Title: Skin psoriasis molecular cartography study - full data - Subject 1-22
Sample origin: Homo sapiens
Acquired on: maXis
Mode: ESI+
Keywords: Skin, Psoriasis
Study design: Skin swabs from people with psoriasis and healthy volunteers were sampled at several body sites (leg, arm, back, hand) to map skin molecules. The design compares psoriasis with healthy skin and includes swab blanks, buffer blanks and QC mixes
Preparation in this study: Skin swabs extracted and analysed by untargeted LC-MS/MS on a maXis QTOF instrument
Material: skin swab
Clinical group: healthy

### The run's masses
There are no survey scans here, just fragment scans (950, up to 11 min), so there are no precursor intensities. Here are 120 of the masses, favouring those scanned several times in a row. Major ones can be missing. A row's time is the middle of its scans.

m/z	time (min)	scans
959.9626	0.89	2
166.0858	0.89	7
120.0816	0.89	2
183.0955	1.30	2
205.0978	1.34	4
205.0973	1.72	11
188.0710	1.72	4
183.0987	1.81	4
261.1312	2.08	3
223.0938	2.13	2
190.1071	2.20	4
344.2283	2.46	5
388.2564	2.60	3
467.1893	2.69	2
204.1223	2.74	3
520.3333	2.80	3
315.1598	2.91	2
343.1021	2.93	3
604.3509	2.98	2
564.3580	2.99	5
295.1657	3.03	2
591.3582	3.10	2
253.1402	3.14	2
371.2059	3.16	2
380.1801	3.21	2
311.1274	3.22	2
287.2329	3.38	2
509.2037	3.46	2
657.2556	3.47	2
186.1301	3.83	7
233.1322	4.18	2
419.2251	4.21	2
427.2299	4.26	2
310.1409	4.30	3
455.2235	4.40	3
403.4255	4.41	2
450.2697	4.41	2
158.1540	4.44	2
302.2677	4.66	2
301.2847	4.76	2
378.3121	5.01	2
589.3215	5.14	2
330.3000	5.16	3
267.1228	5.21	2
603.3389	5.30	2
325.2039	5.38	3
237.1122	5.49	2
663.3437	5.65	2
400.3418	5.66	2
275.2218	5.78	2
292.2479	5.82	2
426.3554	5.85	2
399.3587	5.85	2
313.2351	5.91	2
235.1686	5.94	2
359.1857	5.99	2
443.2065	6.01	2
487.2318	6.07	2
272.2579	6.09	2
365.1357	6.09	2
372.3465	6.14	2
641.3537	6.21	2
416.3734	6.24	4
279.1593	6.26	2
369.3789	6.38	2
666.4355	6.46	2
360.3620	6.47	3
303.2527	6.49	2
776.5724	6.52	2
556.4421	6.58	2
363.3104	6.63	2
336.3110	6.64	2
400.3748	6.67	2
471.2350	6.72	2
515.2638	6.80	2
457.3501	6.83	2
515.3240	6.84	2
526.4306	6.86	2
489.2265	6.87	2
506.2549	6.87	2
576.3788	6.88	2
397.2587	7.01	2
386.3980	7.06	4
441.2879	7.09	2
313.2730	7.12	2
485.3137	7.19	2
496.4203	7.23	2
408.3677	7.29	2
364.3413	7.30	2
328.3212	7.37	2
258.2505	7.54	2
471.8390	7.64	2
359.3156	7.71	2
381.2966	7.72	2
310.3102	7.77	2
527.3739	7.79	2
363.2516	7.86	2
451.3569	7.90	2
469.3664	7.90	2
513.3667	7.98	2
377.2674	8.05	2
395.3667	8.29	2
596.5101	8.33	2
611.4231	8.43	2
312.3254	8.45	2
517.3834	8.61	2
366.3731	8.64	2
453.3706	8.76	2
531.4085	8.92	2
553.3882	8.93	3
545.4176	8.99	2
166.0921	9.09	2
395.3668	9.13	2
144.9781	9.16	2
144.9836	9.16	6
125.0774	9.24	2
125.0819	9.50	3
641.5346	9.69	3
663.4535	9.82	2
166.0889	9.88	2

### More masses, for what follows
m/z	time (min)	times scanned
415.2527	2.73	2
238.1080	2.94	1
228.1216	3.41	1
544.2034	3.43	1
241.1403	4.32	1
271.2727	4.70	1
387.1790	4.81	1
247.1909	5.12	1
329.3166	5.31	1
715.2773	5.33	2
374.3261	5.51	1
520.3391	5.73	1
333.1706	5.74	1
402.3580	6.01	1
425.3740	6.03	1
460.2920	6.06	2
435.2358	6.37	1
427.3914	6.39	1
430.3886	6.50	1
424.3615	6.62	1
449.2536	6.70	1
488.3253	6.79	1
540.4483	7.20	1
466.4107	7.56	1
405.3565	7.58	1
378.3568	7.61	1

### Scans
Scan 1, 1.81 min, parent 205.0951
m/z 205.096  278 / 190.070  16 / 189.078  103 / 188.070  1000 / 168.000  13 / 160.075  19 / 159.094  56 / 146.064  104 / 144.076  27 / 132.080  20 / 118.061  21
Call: C11H12N2O2, seen as [M+H]+; assigned to Tryptophan, NC(Cc1c[nH]c2ccccc12)C(=O)O. (p = 0.96). Class: Indoles and derivatives.
Fragment ions:
- 205.096: C11H13N2O2+ (precursor)
- 189.078: C11H11NO2+•
- 188.070: C11H10NO2+ (loss of NH3)
Candidates for C11H12N2O2 [M+H]+, with the chance of each:
- Tryptophan, NC(Cc1c[nH]c2ccccc12)C(=O)O 96%
- not listed 4%

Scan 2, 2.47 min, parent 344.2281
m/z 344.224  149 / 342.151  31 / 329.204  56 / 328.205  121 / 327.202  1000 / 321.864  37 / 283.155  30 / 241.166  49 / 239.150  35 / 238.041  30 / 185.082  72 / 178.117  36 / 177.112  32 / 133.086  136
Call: C14H30O8, seen as [M+NH4]+; assigned to heptaethylene glycol, OCCOCCOCCOCCOCCOCCOCCO. (p = 0.91). Class: Organooxygen compounds. This scan alone may not settle the call.
Fragment ions:
- 344.224: C14H34NO8+ (precursor)
- 327.202: C14H31O8+ (loss of NH3)
- 185.082: C9H13O4+
- 133.086: C6H13O3+
Candidates for C14H30O8 [M+NH4]+, with the chance of each:
- heptaethylene glycol, OCCOCCOCCOCCOCCOCCOCCO 91%
- not listed 9%

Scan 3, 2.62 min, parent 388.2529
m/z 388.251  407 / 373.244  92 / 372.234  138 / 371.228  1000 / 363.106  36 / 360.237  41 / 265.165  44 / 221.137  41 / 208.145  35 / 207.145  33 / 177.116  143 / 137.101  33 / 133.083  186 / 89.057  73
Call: Likely Octaethylene glycol, OCCOCCOCCOCCOCCOCCOCCOCCO (C16H34O9, [M+NH4]+). (p = 0.85). Class: Organooxygen compounds. This scan alone may not settle the call.
Fragment ions:
- 388.251: C16H38NO9+ (precursor)
- 371.228: C16H35O9+ (loss of NH3)
- 177.116: C11H15NO+•
Candidates for C16H34O9 [M+NH4]+, with the chance of each:
- Octaethylene glycol, OCCOCCOCCOCCOCCOCCOCCOCCO 85%
- not listed 15%

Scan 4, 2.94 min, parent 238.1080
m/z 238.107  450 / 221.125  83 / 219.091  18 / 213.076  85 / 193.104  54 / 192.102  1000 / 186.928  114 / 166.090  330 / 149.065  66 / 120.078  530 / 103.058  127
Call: Tentatively N-lactoyl-phenylalanine, CC(O)C(=O)NC(Cc1ccccc1)C(=O)O or a related isomer (C12H15NO4, [M+H]+). (p = 0.59). Class: Carboxylic acids and derivatives. This scan alone may not settle the call.
Fragment ions:
- 238.107: C12H16NO4+ (precursor)
- 192.102: C11H14NO2+ (loss of CH2O2)
Candidates for C12H15NO4 [M+H]+, with the chance of each:
- N-lactoyl-phenylalanine, CC(O)C(=O)NC(Cc1ccccc1)C(=O)O 29%
- 3-hydroxypropionyl phenylalanine, O=C(CCO)NC(Cc1ccccc1)C(=O)O 5%
- not listed 66%

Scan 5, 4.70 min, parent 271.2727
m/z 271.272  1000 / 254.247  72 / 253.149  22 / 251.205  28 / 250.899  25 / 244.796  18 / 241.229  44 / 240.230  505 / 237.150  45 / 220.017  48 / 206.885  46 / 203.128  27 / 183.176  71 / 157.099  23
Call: Tentatively putrescine-C12:0, CCCCCCCCCCCC(=O)NCCCCN or a related isomer (C16H34N2O, [M+H]+). This scan alone may not settle the call. (p = 0.69).
Fragment ions:
- 271.272: C16H35N2O+ (precursor)
- 254.247: C16H32NO+ (loss of NH3)
- 240.230: C15H30NO+ (loss of CH5N)

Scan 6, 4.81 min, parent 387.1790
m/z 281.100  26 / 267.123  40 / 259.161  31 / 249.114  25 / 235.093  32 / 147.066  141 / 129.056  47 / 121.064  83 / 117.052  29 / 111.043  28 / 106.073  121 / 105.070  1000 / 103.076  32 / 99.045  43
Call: Tentatively Cc1ccc(C2OC3COC(c4ccc(C)cc4)OC3C(C(O)CO)O2)cc1 (C22H26O6, [M+H]+). (p = 0.61).
Fragment ions:
- 147.066: C6H11O4+
- 121.064: C8H9O+
- 105.070: C8H9+
- 99.045: C5H7O2+
Candidates for C22H26O6 [M+H]+, with the chance of each:
- Cc1ccc(C2OC3COC(c4ccc(C)cc4)OC3C(C(O)CO)O2)cc1 61%
- Cc1ccccc1C1OC2COC(c3ccccc3C)OC2C(C(O)CO)O1 3%
- not listed 36%

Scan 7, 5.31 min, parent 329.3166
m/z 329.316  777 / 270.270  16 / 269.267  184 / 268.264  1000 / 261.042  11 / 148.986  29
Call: Likely N,N-dimethyl-3-(tetradecanoylamino)propan-1-amine oxide, CCCCCCCCCCCCCC(=O)NCCC[N+](C)(C)[O-] or a close isomer (C19H40N2O2, [M+H]+). (p = 0.74).
Fragment ions:
- 329.316: C19H41N2O2+ (precursor)
- 268.264: C17H34NO+ (loss of C2H7NO)

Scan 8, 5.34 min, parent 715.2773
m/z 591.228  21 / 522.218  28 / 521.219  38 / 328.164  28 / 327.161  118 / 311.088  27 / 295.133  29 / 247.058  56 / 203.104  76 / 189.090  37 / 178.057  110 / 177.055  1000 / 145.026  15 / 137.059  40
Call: Likely COc1cc(C=CC(=O)OCC(Cc2ccc(O)c(OC)c2)C(COC(=O)C=Cc2ccc(O)c(OC)c2)Cc2ccc(O)c(OC)c2)ccc1O (C40H42O12, [M+H]+). (p = 0.73). Class: Dibenzylbutane lignans.
Fragment ions:
- 327.161: C20H23O4+
- 177.055: C10H9O3+ feruloyl acylium
- 137.059: C8H9O2+
Candidates for C40H42O12 [M+H]+, with the chance of each:
- COc1cc(C=CC(=O)OCC(Cc2ccc(O)c(OC)c2)C(COC(=O)C=Cc2ccc(O)c(OC)c2)Cc2ccc(O)c(OC)c2)ccc1O 73%
- COc1ccc(C=CC(=O)OCC(Cc2ccc(O)c(OC)c2)C(COC(=O)C=Cc2ccc(O)c(OC)c2)Cc2ccc(O)c(OC)c2)cc1O 4%
- not listed 23%

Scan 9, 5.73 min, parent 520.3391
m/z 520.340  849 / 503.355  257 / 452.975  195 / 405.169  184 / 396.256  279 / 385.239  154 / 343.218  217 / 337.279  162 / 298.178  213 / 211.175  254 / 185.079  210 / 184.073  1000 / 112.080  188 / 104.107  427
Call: lysophosphatidylcholine; LPC 18:2; C26H50NO7P; [M+H]+.
Fragment ions:
- 520.340: C26H51NO7P+ (precursor)
- 385.239: C20H36NO4P+•
- 337.279: C24H35N+•
- 298.178: C12H29NO5P+
- 184.073: C5H15NO4P+
- 104.107: C5H14NO+

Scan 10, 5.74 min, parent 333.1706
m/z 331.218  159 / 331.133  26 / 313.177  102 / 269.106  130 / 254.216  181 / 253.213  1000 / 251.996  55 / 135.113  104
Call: Tentatively C12-ae1s (tentative), CCCCCCCCCCCCOCCOS(=O)(=O)O or a related isomer (C14H30O5S, [M+Na]+). (p = 0.61). Class: Organic sulfuric acids and derivatives.
Fragment ions:
- 253.213: C14H30NaO2+ (loss of SO3)

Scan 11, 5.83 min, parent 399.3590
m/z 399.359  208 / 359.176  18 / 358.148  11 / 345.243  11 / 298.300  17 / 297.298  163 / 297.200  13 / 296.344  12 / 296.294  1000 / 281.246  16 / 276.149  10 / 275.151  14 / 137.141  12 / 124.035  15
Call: Likely pendecamaine, CCCCCCCCCCCCCCCC(=O)NCCC[N+](C)(C)CC(=O)[O-] or a close isomer (C23H46N2O3, [M+H]+). (p = 0.80). Class: Carboxylic acids and derivatives.
Fragment ions:
- 399.359: C23H47N2O3+ (precursor)
- 296.294: C19H38NO+

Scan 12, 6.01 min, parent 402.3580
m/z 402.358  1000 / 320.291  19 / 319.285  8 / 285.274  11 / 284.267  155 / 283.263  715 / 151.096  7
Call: Likely 2-hexadecanoyloxyethyl-bis(2-hydroxyethyl)-methylazanium, CCCCCCCCCCCCCCCC(=O)OCC[N+](C)(CCO)CCO or a close isomer (C23H48NO4, [M]+). (p = 0.70).
Fragment ions:
- 402.358: C23H48NO4+ (precursor)
- 283.263: C18H35O2+

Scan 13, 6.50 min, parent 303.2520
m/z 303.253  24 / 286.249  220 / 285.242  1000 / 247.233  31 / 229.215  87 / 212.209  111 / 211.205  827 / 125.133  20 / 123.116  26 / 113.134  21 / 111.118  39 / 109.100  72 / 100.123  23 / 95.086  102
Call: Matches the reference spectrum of MG 14:0: C17H34O4, ion [M+H]+. (monoacylglycerol).
Fragment ions:
- 303.253: C17H35O4+ (precursor)
- 285.242: C17H33O3+ (loss of H2O)
- 229.215: C14H29O2+ (loss of C3H6O2)
- 211.205: C14H27O+ (loss of C3H8O3)
- 123.116: C9H15+
- 111.118: C8H15+
- 109.100: C8H13+
- 95.086: C7H11+

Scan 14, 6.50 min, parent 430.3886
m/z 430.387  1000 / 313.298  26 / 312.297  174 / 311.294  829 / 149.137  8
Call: Tentatively bis(2-hydroxyethyl)-methyl-(2-octadecanoyloxyethyl)azanium, CCCCCCCCCCCCCCCCCC(=O)OCC[N+](C)(CCO)CCO or a related isomer (C25H52NO4, [M]+). (p = 0.62).
Fragment ions:
- 430.387: C25H52NO4+ (precursor)
- 311.294: C20H39O2+

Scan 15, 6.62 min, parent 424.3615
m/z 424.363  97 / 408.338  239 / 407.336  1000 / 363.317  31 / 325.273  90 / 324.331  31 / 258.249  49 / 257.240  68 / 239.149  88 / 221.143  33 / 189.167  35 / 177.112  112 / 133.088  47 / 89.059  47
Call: Likely Laureth-5, CCCCCCCCCCCCOCCOCCOCCOCCOCCO or a close isomer (C22H46O6, [M+NH4]+). (p = 0.83).
Fragment ions:
- 424.363: C22H50NO6+ (precursor)
- 407.336: C22H47O6+ (loss of NH3)
- 325.273: C20H37O3+
- 239.149: C10H23O6+

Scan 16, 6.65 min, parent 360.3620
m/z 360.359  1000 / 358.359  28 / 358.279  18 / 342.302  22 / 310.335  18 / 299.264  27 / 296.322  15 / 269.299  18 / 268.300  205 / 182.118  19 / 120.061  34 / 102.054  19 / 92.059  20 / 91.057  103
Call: Cetalkonium, CCCCCCCCCCCCCCCC[N+](C)(C)Cc1ccccc1 or a close isomer (C25H46N, [M]+).

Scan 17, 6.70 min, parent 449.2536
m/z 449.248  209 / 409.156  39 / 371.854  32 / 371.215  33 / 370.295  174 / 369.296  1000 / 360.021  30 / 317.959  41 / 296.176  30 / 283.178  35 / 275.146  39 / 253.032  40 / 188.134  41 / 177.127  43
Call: Tentatively 2-[2-(2-tetradecoxyethoxy)ethoxy]ethyl hydrogen sulfate, CCCCCCCCCCCCCCOCCOCCOCCOS(=O)(=O)O or a related isomer (C20H42O7S, [M+Na]+). (p = 0.67).
Fragment ions:
- 369.296: C20H42NaO4+ (loss of SO3)
- 177.127: C12H17O+

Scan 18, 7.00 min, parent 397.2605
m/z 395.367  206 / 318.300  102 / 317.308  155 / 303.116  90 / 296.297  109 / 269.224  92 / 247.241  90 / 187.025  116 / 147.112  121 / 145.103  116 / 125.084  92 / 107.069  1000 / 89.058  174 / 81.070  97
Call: Tentatively 2-(2-pentadecoxyethoxy)ethyl hydrogen sulfate, CCCCCCCCCCCCCCCOCCOCCOS(=O)(=O)O or a related isomer (C19H40O6S, [M+H]+). This scan alone may not settle the call. (p = 0.57).
Fragment ions:
- 247.241: C18H31+
- 145.103: C8H17S+
- 107.069: C4H11O3+
- 89.058: C4H9O2+
- 81.070: C6H9+

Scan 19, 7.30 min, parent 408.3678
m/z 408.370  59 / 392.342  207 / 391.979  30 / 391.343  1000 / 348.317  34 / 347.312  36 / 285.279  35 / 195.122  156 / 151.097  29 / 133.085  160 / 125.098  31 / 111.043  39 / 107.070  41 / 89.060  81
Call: Tentatively 2-[2-[2-(2-tetradecoxyethoxy)ethoxy]ethoxy]ethanol, CCCCCCCCCCCCCCOCCOCCOCCOCCO or a related isomer (C22H46O5, [M+NH4]+). (p = 0.61). Class: Organooxygen compounds.
Fragment ions:
- 408.370: C22H50NO5+ (precursor)
- 391.343: C22H47O5+ (loss of NH3)
- 195.122: C8H19O5+
- 107.070: C4H11O3+

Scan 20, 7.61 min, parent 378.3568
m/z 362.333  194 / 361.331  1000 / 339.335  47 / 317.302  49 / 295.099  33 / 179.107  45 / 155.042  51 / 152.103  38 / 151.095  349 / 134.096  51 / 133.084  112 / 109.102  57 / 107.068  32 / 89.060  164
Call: Tentatively 2-[2-(2-pentadecoxyethoxy)ethoxy]ethanol, CCCCCCCCCCCCCCCOCCOCCOCCO or a related isomer (C21H44O4, [M+NH4]+). (p = 0.61). Class: Organooxygen compounds.
Fragment ions:
- 361.331: C21H45O4+ (loss of NH3)
- 151.095: C6H15O4+
- 109.102: C8H13+

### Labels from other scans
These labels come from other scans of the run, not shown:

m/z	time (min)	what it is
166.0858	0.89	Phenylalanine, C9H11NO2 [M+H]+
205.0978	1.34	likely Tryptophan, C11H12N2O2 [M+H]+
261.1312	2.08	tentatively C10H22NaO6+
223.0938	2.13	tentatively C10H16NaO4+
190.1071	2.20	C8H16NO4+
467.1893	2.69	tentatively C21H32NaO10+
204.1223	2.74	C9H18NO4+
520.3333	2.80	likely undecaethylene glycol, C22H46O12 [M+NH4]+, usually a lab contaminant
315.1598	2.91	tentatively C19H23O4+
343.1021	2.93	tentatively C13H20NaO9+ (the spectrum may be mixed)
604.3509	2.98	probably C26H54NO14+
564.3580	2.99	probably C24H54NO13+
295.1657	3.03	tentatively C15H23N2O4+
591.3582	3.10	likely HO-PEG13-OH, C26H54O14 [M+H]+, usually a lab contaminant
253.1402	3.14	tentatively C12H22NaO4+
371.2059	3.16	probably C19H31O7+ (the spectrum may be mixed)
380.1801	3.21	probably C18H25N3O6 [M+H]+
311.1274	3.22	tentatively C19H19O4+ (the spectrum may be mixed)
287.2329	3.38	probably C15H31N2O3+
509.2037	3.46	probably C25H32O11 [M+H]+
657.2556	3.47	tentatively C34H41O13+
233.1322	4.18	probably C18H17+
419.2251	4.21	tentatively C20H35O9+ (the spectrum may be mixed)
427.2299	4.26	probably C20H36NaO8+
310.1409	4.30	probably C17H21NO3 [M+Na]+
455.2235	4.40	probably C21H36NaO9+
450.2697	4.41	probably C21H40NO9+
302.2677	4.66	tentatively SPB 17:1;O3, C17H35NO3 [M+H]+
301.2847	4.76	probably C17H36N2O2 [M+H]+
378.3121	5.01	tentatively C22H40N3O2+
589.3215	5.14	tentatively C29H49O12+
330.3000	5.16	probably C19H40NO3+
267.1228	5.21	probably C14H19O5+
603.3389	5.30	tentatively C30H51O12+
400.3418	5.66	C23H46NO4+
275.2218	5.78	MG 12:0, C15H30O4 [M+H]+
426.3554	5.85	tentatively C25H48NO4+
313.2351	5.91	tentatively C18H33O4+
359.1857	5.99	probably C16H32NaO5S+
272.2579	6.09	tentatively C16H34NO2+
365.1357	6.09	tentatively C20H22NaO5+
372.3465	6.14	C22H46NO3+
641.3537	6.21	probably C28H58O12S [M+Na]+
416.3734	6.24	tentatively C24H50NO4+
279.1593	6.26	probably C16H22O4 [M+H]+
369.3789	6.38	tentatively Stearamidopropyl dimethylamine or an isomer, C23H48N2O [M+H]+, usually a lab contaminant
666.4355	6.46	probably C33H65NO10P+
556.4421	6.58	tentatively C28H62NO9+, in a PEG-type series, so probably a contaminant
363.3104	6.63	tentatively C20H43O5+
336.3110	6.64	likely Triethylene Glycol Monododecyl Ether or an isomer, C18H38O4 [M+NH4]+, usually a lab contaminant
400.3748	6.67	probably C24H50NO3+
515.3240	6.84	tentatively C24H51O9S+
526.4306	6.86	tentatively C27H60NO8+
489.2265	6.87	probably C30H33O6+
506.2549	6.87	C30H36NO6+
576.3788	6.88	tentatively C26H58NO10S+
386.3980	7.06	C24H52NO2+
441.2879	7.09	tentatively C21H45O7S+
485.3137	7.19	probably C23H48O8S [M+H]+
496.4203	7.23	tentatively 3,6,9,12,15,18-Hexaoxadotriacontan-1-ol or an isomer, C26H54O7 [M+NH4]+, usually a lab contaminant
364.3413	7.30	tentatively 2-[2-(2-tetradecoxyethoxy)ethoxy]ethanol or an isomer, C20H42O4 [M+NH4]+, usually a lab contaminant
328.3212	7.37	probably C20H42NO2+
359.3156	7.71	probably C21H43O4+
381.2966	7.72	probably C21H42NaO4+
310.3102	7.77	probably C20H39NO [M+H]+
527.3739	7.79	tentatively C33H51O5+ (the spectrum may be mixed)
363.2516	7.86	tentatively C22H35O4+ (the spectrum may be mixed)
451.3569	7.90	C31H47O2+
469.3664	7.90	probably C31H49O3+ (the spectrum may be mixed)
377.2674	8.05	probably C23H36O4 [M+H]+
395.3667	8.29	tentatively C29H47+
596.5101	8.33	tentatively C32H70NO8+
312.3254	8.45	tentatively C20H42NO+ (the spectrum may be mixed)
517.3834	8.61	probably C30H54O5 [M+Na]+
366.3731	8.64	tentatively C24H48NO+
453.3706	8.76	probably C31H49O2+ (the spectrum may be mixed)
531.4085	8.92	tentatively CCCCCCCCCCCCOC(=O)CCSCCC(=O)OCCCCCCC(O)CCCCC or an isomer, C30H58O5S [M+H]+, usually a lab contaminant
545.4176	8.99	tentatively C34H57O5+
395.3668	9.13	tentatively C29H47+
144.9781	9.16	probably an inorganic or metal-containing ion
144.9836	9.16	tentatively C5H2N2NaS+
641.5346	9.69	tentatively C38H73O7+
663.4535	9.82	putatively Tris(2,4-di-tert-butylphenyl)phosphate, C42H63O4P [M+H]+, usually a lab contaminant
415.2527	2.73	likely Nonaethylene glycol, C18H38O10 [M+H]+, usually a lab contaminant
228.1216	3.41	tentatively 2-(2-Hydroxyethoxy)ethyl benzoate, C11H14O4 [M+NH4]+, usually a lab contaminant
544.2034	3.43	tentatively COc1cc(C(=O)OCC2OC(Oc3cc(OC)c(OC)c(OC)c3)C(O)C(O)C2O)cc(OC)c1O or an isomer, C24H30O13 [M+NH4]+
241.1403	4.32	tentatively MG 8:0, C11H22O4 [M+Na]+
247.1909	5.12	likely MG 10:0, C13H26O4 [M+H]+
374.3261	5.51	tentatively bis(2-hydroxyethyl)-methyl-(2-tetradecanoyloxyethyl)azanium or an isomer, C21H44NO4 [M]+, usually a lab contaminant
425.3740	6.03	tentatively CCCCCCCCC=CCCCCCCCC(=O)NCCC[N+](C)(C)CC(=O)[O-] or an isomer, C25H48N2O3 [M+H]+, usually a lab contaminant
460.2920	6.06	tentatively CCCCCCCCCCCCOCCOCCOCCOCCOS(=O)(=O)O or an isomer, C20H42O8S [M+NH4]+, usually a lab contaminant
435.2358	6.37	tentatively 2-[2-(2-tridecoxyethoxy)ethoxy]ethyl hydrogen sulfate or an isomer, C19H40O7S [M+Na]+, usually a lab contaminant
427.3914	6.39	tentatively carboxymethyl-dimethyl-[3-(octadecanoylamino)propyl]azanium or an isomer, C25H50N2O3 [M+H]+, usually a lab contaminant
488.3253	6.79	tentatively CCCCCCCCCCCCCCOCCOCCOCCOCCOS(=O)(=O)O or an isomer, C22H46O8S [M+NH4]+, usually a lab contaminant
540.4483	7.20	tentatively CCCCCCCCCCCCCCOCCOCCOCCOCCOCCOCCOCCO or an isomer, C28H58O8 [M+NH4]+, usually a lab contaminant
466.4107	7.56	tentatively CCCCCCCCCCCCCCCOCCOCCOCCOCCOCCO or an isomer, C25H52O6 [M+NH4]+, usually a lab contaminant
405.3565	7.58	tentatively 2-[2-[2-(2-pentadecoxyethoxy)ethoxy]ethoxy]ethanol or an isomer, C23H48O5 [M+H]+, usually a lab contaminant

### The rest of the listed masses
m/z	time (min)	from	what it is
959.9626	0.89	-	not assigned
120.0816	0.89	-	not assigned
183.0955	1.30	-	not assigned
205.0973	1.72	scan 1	Tryptophan, C11H12N2O2 [M+H]+
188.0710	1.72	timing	probably [M+H-NH3]+ of the molecule that gives 205.0973 (Tryptophan)
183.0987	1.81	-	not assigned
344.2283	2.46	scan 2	likely heptaethylene glycol, C14H30O8 [M+NH4]+, usually a lab contaminant
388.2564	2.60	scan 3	likely Octaethylene glycol, C16H34O9 [M+NH4]+, usually a lab contaminant
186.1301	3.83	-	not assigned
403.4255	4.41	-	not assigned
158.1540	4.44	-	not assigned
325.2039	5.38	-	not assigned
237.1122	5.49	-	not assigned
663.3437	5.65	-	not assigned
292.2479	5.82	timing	probably [M+NH4]+ of the molecule that gives 275.2218 (MG 12:0)
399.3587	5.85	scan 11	likely pendecamaine or an isomer, C23H46N2O3 [M+H]+, usually a lab contaminant
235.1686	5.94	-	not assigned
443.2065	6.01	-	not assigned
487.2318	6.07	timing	probably [M+2Na-H]+ of the molecule that gives 460.2920 (tentatively CCCCCCCCCCCCOCCOCCOCCOCCOS(=O)(=O)O or an isomer), usually a lab contaminant
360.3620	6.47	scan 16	likely Cetalkonium or an isomer, C25H46N [M]+, usually a lab contaminant
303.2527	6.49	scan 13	putatively MG 14:0, C17H34O4 [M+H]+
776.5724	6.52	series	likely a PEG-type polymer or detergent, in a series 44.026 Da apart in neutral mass
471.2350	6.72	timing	probably [M+2Na-H]+ of the molecule that gives 449.2536 (C20H42O7S), usually a lab contaminant
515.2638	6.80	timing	probably [M+2Na-H]+ of the molecule that gives 488.3253 (tentatively CCCCCCCCCCCCCCOCCOCCOCCOCCOS(=O)(=O)O or an isomer), usually a lab contaminant
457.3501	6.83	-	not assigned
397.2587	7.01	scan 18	tentatively 2-(2-pentadecoxyethoxy)ethyl hydrogen sulfate or an isomer, C19H40O6S [M+H]+, usually a lab contaminant
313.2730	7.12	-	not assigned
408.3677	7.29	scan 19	tentatively 2-[2-[2-(2-tetradecoxyethoxy)ethoxy]ethoxy]ethanol or an isomer, C22H46O5 [M+NH4]+, usually a lab contaminant
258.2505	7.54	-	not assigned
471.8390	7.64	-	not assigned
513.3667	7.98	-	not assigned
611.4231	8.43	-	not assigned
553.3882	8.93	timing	probably [M+Na]+ of the molecule that gives 531.4085 (tentatively CCCCCCCCCCCCOC(=O)CCSCCC(=O)OCCCCCCC(O)CCCCC or an isomer), usually a lab contaminant
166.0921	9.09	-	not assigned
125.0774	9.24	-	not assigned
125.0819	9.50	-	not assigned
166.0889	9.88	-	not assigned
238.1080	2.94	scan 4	tentatively N-lactoyl-phenylalanine or an isomer, C12H15NO4 [M+H]+
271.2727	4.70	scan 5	tentatively putrescine-C12:0 or an isomer, C16H34N2O [M+H]+
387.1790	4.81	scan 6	tentatively Cc1ccc(C2OC3COC(c4ccc(C)cc4)OC3C(C(O)CO)O2)cc1, C22H26O6 [M+H]+
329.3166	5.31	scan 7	likely N,N-dimethyl-3-(tetradecanoylamino)propan-1-amine oxide or an isomer, C19H40N2O2 [M+H]+, usually a lab contaminant
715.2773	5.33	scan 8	likely COc1cc(C=CC(=O)OCC(Cc2ccc(O)c(OC)c2)C(COC(=O)C=Cc2ccc(O)c(OC)c2)Cc2ccc(O)c(OC)c2)ccc1O, C40H42O12 [M+H]+
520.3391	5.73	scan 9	LPC 18:2, C26H50NO7P [M+H]+
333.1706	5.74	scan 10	tentatively C12-ae1s (tentative) or an isomer, C14H30O5S [M+Na]+, usually a lab contaminant
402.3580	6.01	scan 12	likely 2-hexadecanoyloxyethyl-bis(2-hydroxyethyl)-methylazanium or an isomer, C23H48NO4 [M]+, usually a lab contaminant
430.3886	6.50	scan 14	tentatively bis(2-hydroxyethyl)-methyl-(2-octadecanoyloxyethyl)azanium or an isomer, C25H52NO4 [M]+, usually a lab contaminant
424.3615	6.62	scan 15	likely Laureth-5 or an isomer, C22H46O6 [M+NH4]+, usually a lab contaminant
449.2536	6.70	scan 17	tentatively 2-[2-(2-tetradecoxyethoxy)ethoxy]ethyl hydrogen sulfate or an isomer, C20H42O7S [M+Na]+, usually a lab contaminant
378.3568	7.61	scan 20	tentatively 2-[2-(2-pentadecoxyethoxy)ethoxy]ethanol or an isomer, C21H44O4 [M+NH4]+, usually a lab contaminant

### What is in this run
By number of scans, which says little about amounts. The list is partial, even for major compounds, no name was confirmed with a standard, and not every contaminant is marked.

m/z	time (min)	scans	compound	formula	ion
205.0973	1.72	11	Tryptophan	C11H12N2O2	[M+H]+
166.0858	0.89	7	Phenylalanine	C9H11NO2	[M+H]+
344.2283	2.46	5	likely heptaethylene glycol, usually a lab contaminant	C14H30O8	[M+NH4]+
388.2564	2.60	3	likely Octaethylene glycol, usually a lab contaminant	C16H34O9	[M+NH4]+
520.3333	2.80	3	likely undecaethylene glycol, usually a lab contaminant	C22H46O12	[M+NH4]+
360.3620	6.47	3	likely Cetalkonium or an isomer, usually a lab contaminant	C25H46N	[M]+
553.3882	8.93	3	tentatively CCCCCCCCCCCCOC(=O)CCSCCC(=O)OCCCCCCC(O)CCCCC or an isomer, usually a lab contaminant	C30H58O5S	probably [M+Na]+
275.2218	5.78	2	MG 12:0	C15H30O4	[M+H]+
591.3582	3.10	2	likely HO-PEG13-OH, usually a lab contaminant	C26H54O14	[M+H]+
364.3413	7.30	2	tentatively 2-[2-(2-tetradecoxyethoxy)ethoxy]ethanol or an isomer, usually a lab contaminant	C20H42O4	[M+NH4]+
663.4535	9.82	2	putatively Tris(2,4-di-tert-butylphenyl)phosphate, usually a lab contaminant	C42H63O4P	[M+H]+
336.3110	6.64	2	likely Triethylene Glycol Monododecyl Ether or an isomer, usually a lab contaminant	C18H38O4	[M+NH4]+
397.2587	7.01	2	tentatively 2-(2-pentadecoxyethoxy)ethyl hydrogen sulfate or an isomer, usually a lab contaminant	C19H40O6S	[M+H]+
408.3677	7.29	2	tentatively 2-[2-[2-(2-tetradecoxyethoxy)ethoxy]ethoxy]ethanol or an isomer, usually a lab contaminant	C22H46O5	[M+NH4]+
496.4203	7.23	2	tentatively 3,6,9,12,15,18-Hexaoxadotriacontan-1-ol or an isomer, usually a lab contaminant	C26H54O7	[M+NH4]+
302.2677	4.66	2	tentatively SPB 17:1;O3	C17H35NO3	[M+H]+
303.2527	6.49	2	putatively MG 14:0	C17H34O4	[M+H]+
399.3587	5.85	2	likely pendecamaine or an isomer, usually a lab contaminant	C23H46N2O3	[M+H]+
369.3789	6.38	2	tentatively Stearamidopropyl dimethylamine or an isomer, usually a lab contaminant	C23H48N2O	[M+H]+
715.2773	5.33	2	likely COc1cc(C=CC(=O)OCC(Cc2ccc(O)c(OC)c2)C(COC(=O)C=Cc2ccc(O)c(OC)c2)Cc2ccc(O)c(OC)c2)ccc1O	C40H42O12	[M+H]+
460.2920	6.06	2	tentatively CCCCCCCCCCCCOCCOCCOCCOCCOS(=O)(=O)O or an isomer, usually a lab contaminant	C20H42O8S	[M+NH4]+
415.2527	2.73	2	likely Nonaethylene glycol, usually a lab contaminant	C18H38O10	[M+H]+
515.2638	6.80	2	tentatively CCCCCCCCCCCCCCOCCOCCOCCOCCOS(=O)(=O)O or an isomer, usually a lab contaminant	C22H46O8S	probably [M+2Na-H]+
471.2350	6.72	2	tentatively 2-[2-(2-tetradecoxyethoxy)ethoxy]ethyl hydrogen sulfate or an isomer, usually a lab contaminant	C20H42O7S	probably [M+2Na-H]+
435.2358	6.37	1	tentatively 2-[2-(2-tridecoxyethoxy)ethoxy]ethyl hydrogen sulfate or an isomer, usually a lab contaminant	C19H40O7S	[M+Na]+
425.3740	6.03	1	tentatively CCCCCCCCC=CCCCCCCCC(=O)NCCC[N+](C)(C)CC(=O)[O-] or an isomer, usually a lab contaminant	C25H48N2O3	[M+H]+
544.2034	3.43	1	tentatively COc1cc(C(=O)OCC2OC(Oc3cc(OC)c(OC)c(OC)c3)C(O)C(O)C2O)cc(OC)c1O or an isomer	C24H30O13	[M+NH4]+
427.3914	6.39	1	tentatively carboxymethyl-dimethyl-[3-(octadecanoylamino)propyl]azanium or an isomer, usually a lab contaminant	C25H50N2O3	[M+H]+
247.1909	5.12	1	likely MG 10:0	C13H26O4	[M+H]+
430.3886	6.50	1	tentatively bis(2-hydroxyethyl)-methyl-(2-octadecanoyloxyethyl)azanium or an isomer, usually a lab contaminant	C25H52NO4	[M]+
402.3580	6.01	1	likely 2-hexadecanoyloxyethyl-bis(2-hydroxyethyl)-methylazanium or an isomer, usually a lab contaminant	C23H48NO4	[M]+
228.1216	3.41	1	tentatively 2-(2-Hydroxyethoxy)ethyl benzoate, usually a lab contaminant	C11H14O4	[M+NH4]+
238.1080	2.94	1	tentatively N-lactoyl-phenylalanine or an isomer	C12H15NO4	[M+H]+
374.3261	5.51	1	tentatively bis(2-hydroxyethyl)-methyl-(2-tetradecanoyloxyethyl)azanium or an isomer, usually a lab contaminant	C21H44NO4	[M]+
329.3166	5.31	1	likely N,N-dimethyl-3-(tetradecanoylamino)propan-1-amine oxide or an isomer, usually a lab contaminant	C19H40N2O2	[M+H]+
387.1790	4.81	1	tentatively Cc1ccc(C2OC3COC(c4ccc(C)cc4)OC3C(C(O)CO)O2)cc1	C22H26O6	[M+H]+
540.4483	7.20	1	tentatively CCCCCCCCCCCCCCOCCOCCOCCOCCOCCOCCOCCO or an isomer, usually a lab contaminant	C28H58O8	[M+NH4]+
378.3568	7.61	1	tentatively 2-[2-(2-pentadecoxyethoxy)ethoxy]ethanol or an isomer, usually a lab contaminant	C21H44O4	[M+NH4]+
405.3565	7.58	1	tentatively 2-[2-[2-(2-pentadecoxyethoxy)ethoxy]ethoxy]ethanol or an isomer, usually a lab contaminant	C23H48O5	[M+H]+
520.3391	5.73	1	LPC 18:2	C26H50NO7P	[M+H]+
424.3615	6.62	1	likely Laureth-5 or an isomer, usually a lab contaminant	C22H46O6	[M+NH4]+
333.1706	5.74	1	tentatively C12-ae1s (tentative) or an isomer, usually a lab contaminant	C14H30O5S	[M+Na]+
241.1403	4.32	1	tentatively MG 8:0	C11H22O4	[M+Na]+
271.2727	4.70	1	tentatively putrescine-C12:0 or an isomer	C16H34N2O	[M+H]+
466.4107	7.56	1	tentatively CCCCCCCCCCCCCCCOCCOCCOCCOCCOCCO or an isomer, usually a lab contaminant	C25H52O6	[M+NH4]+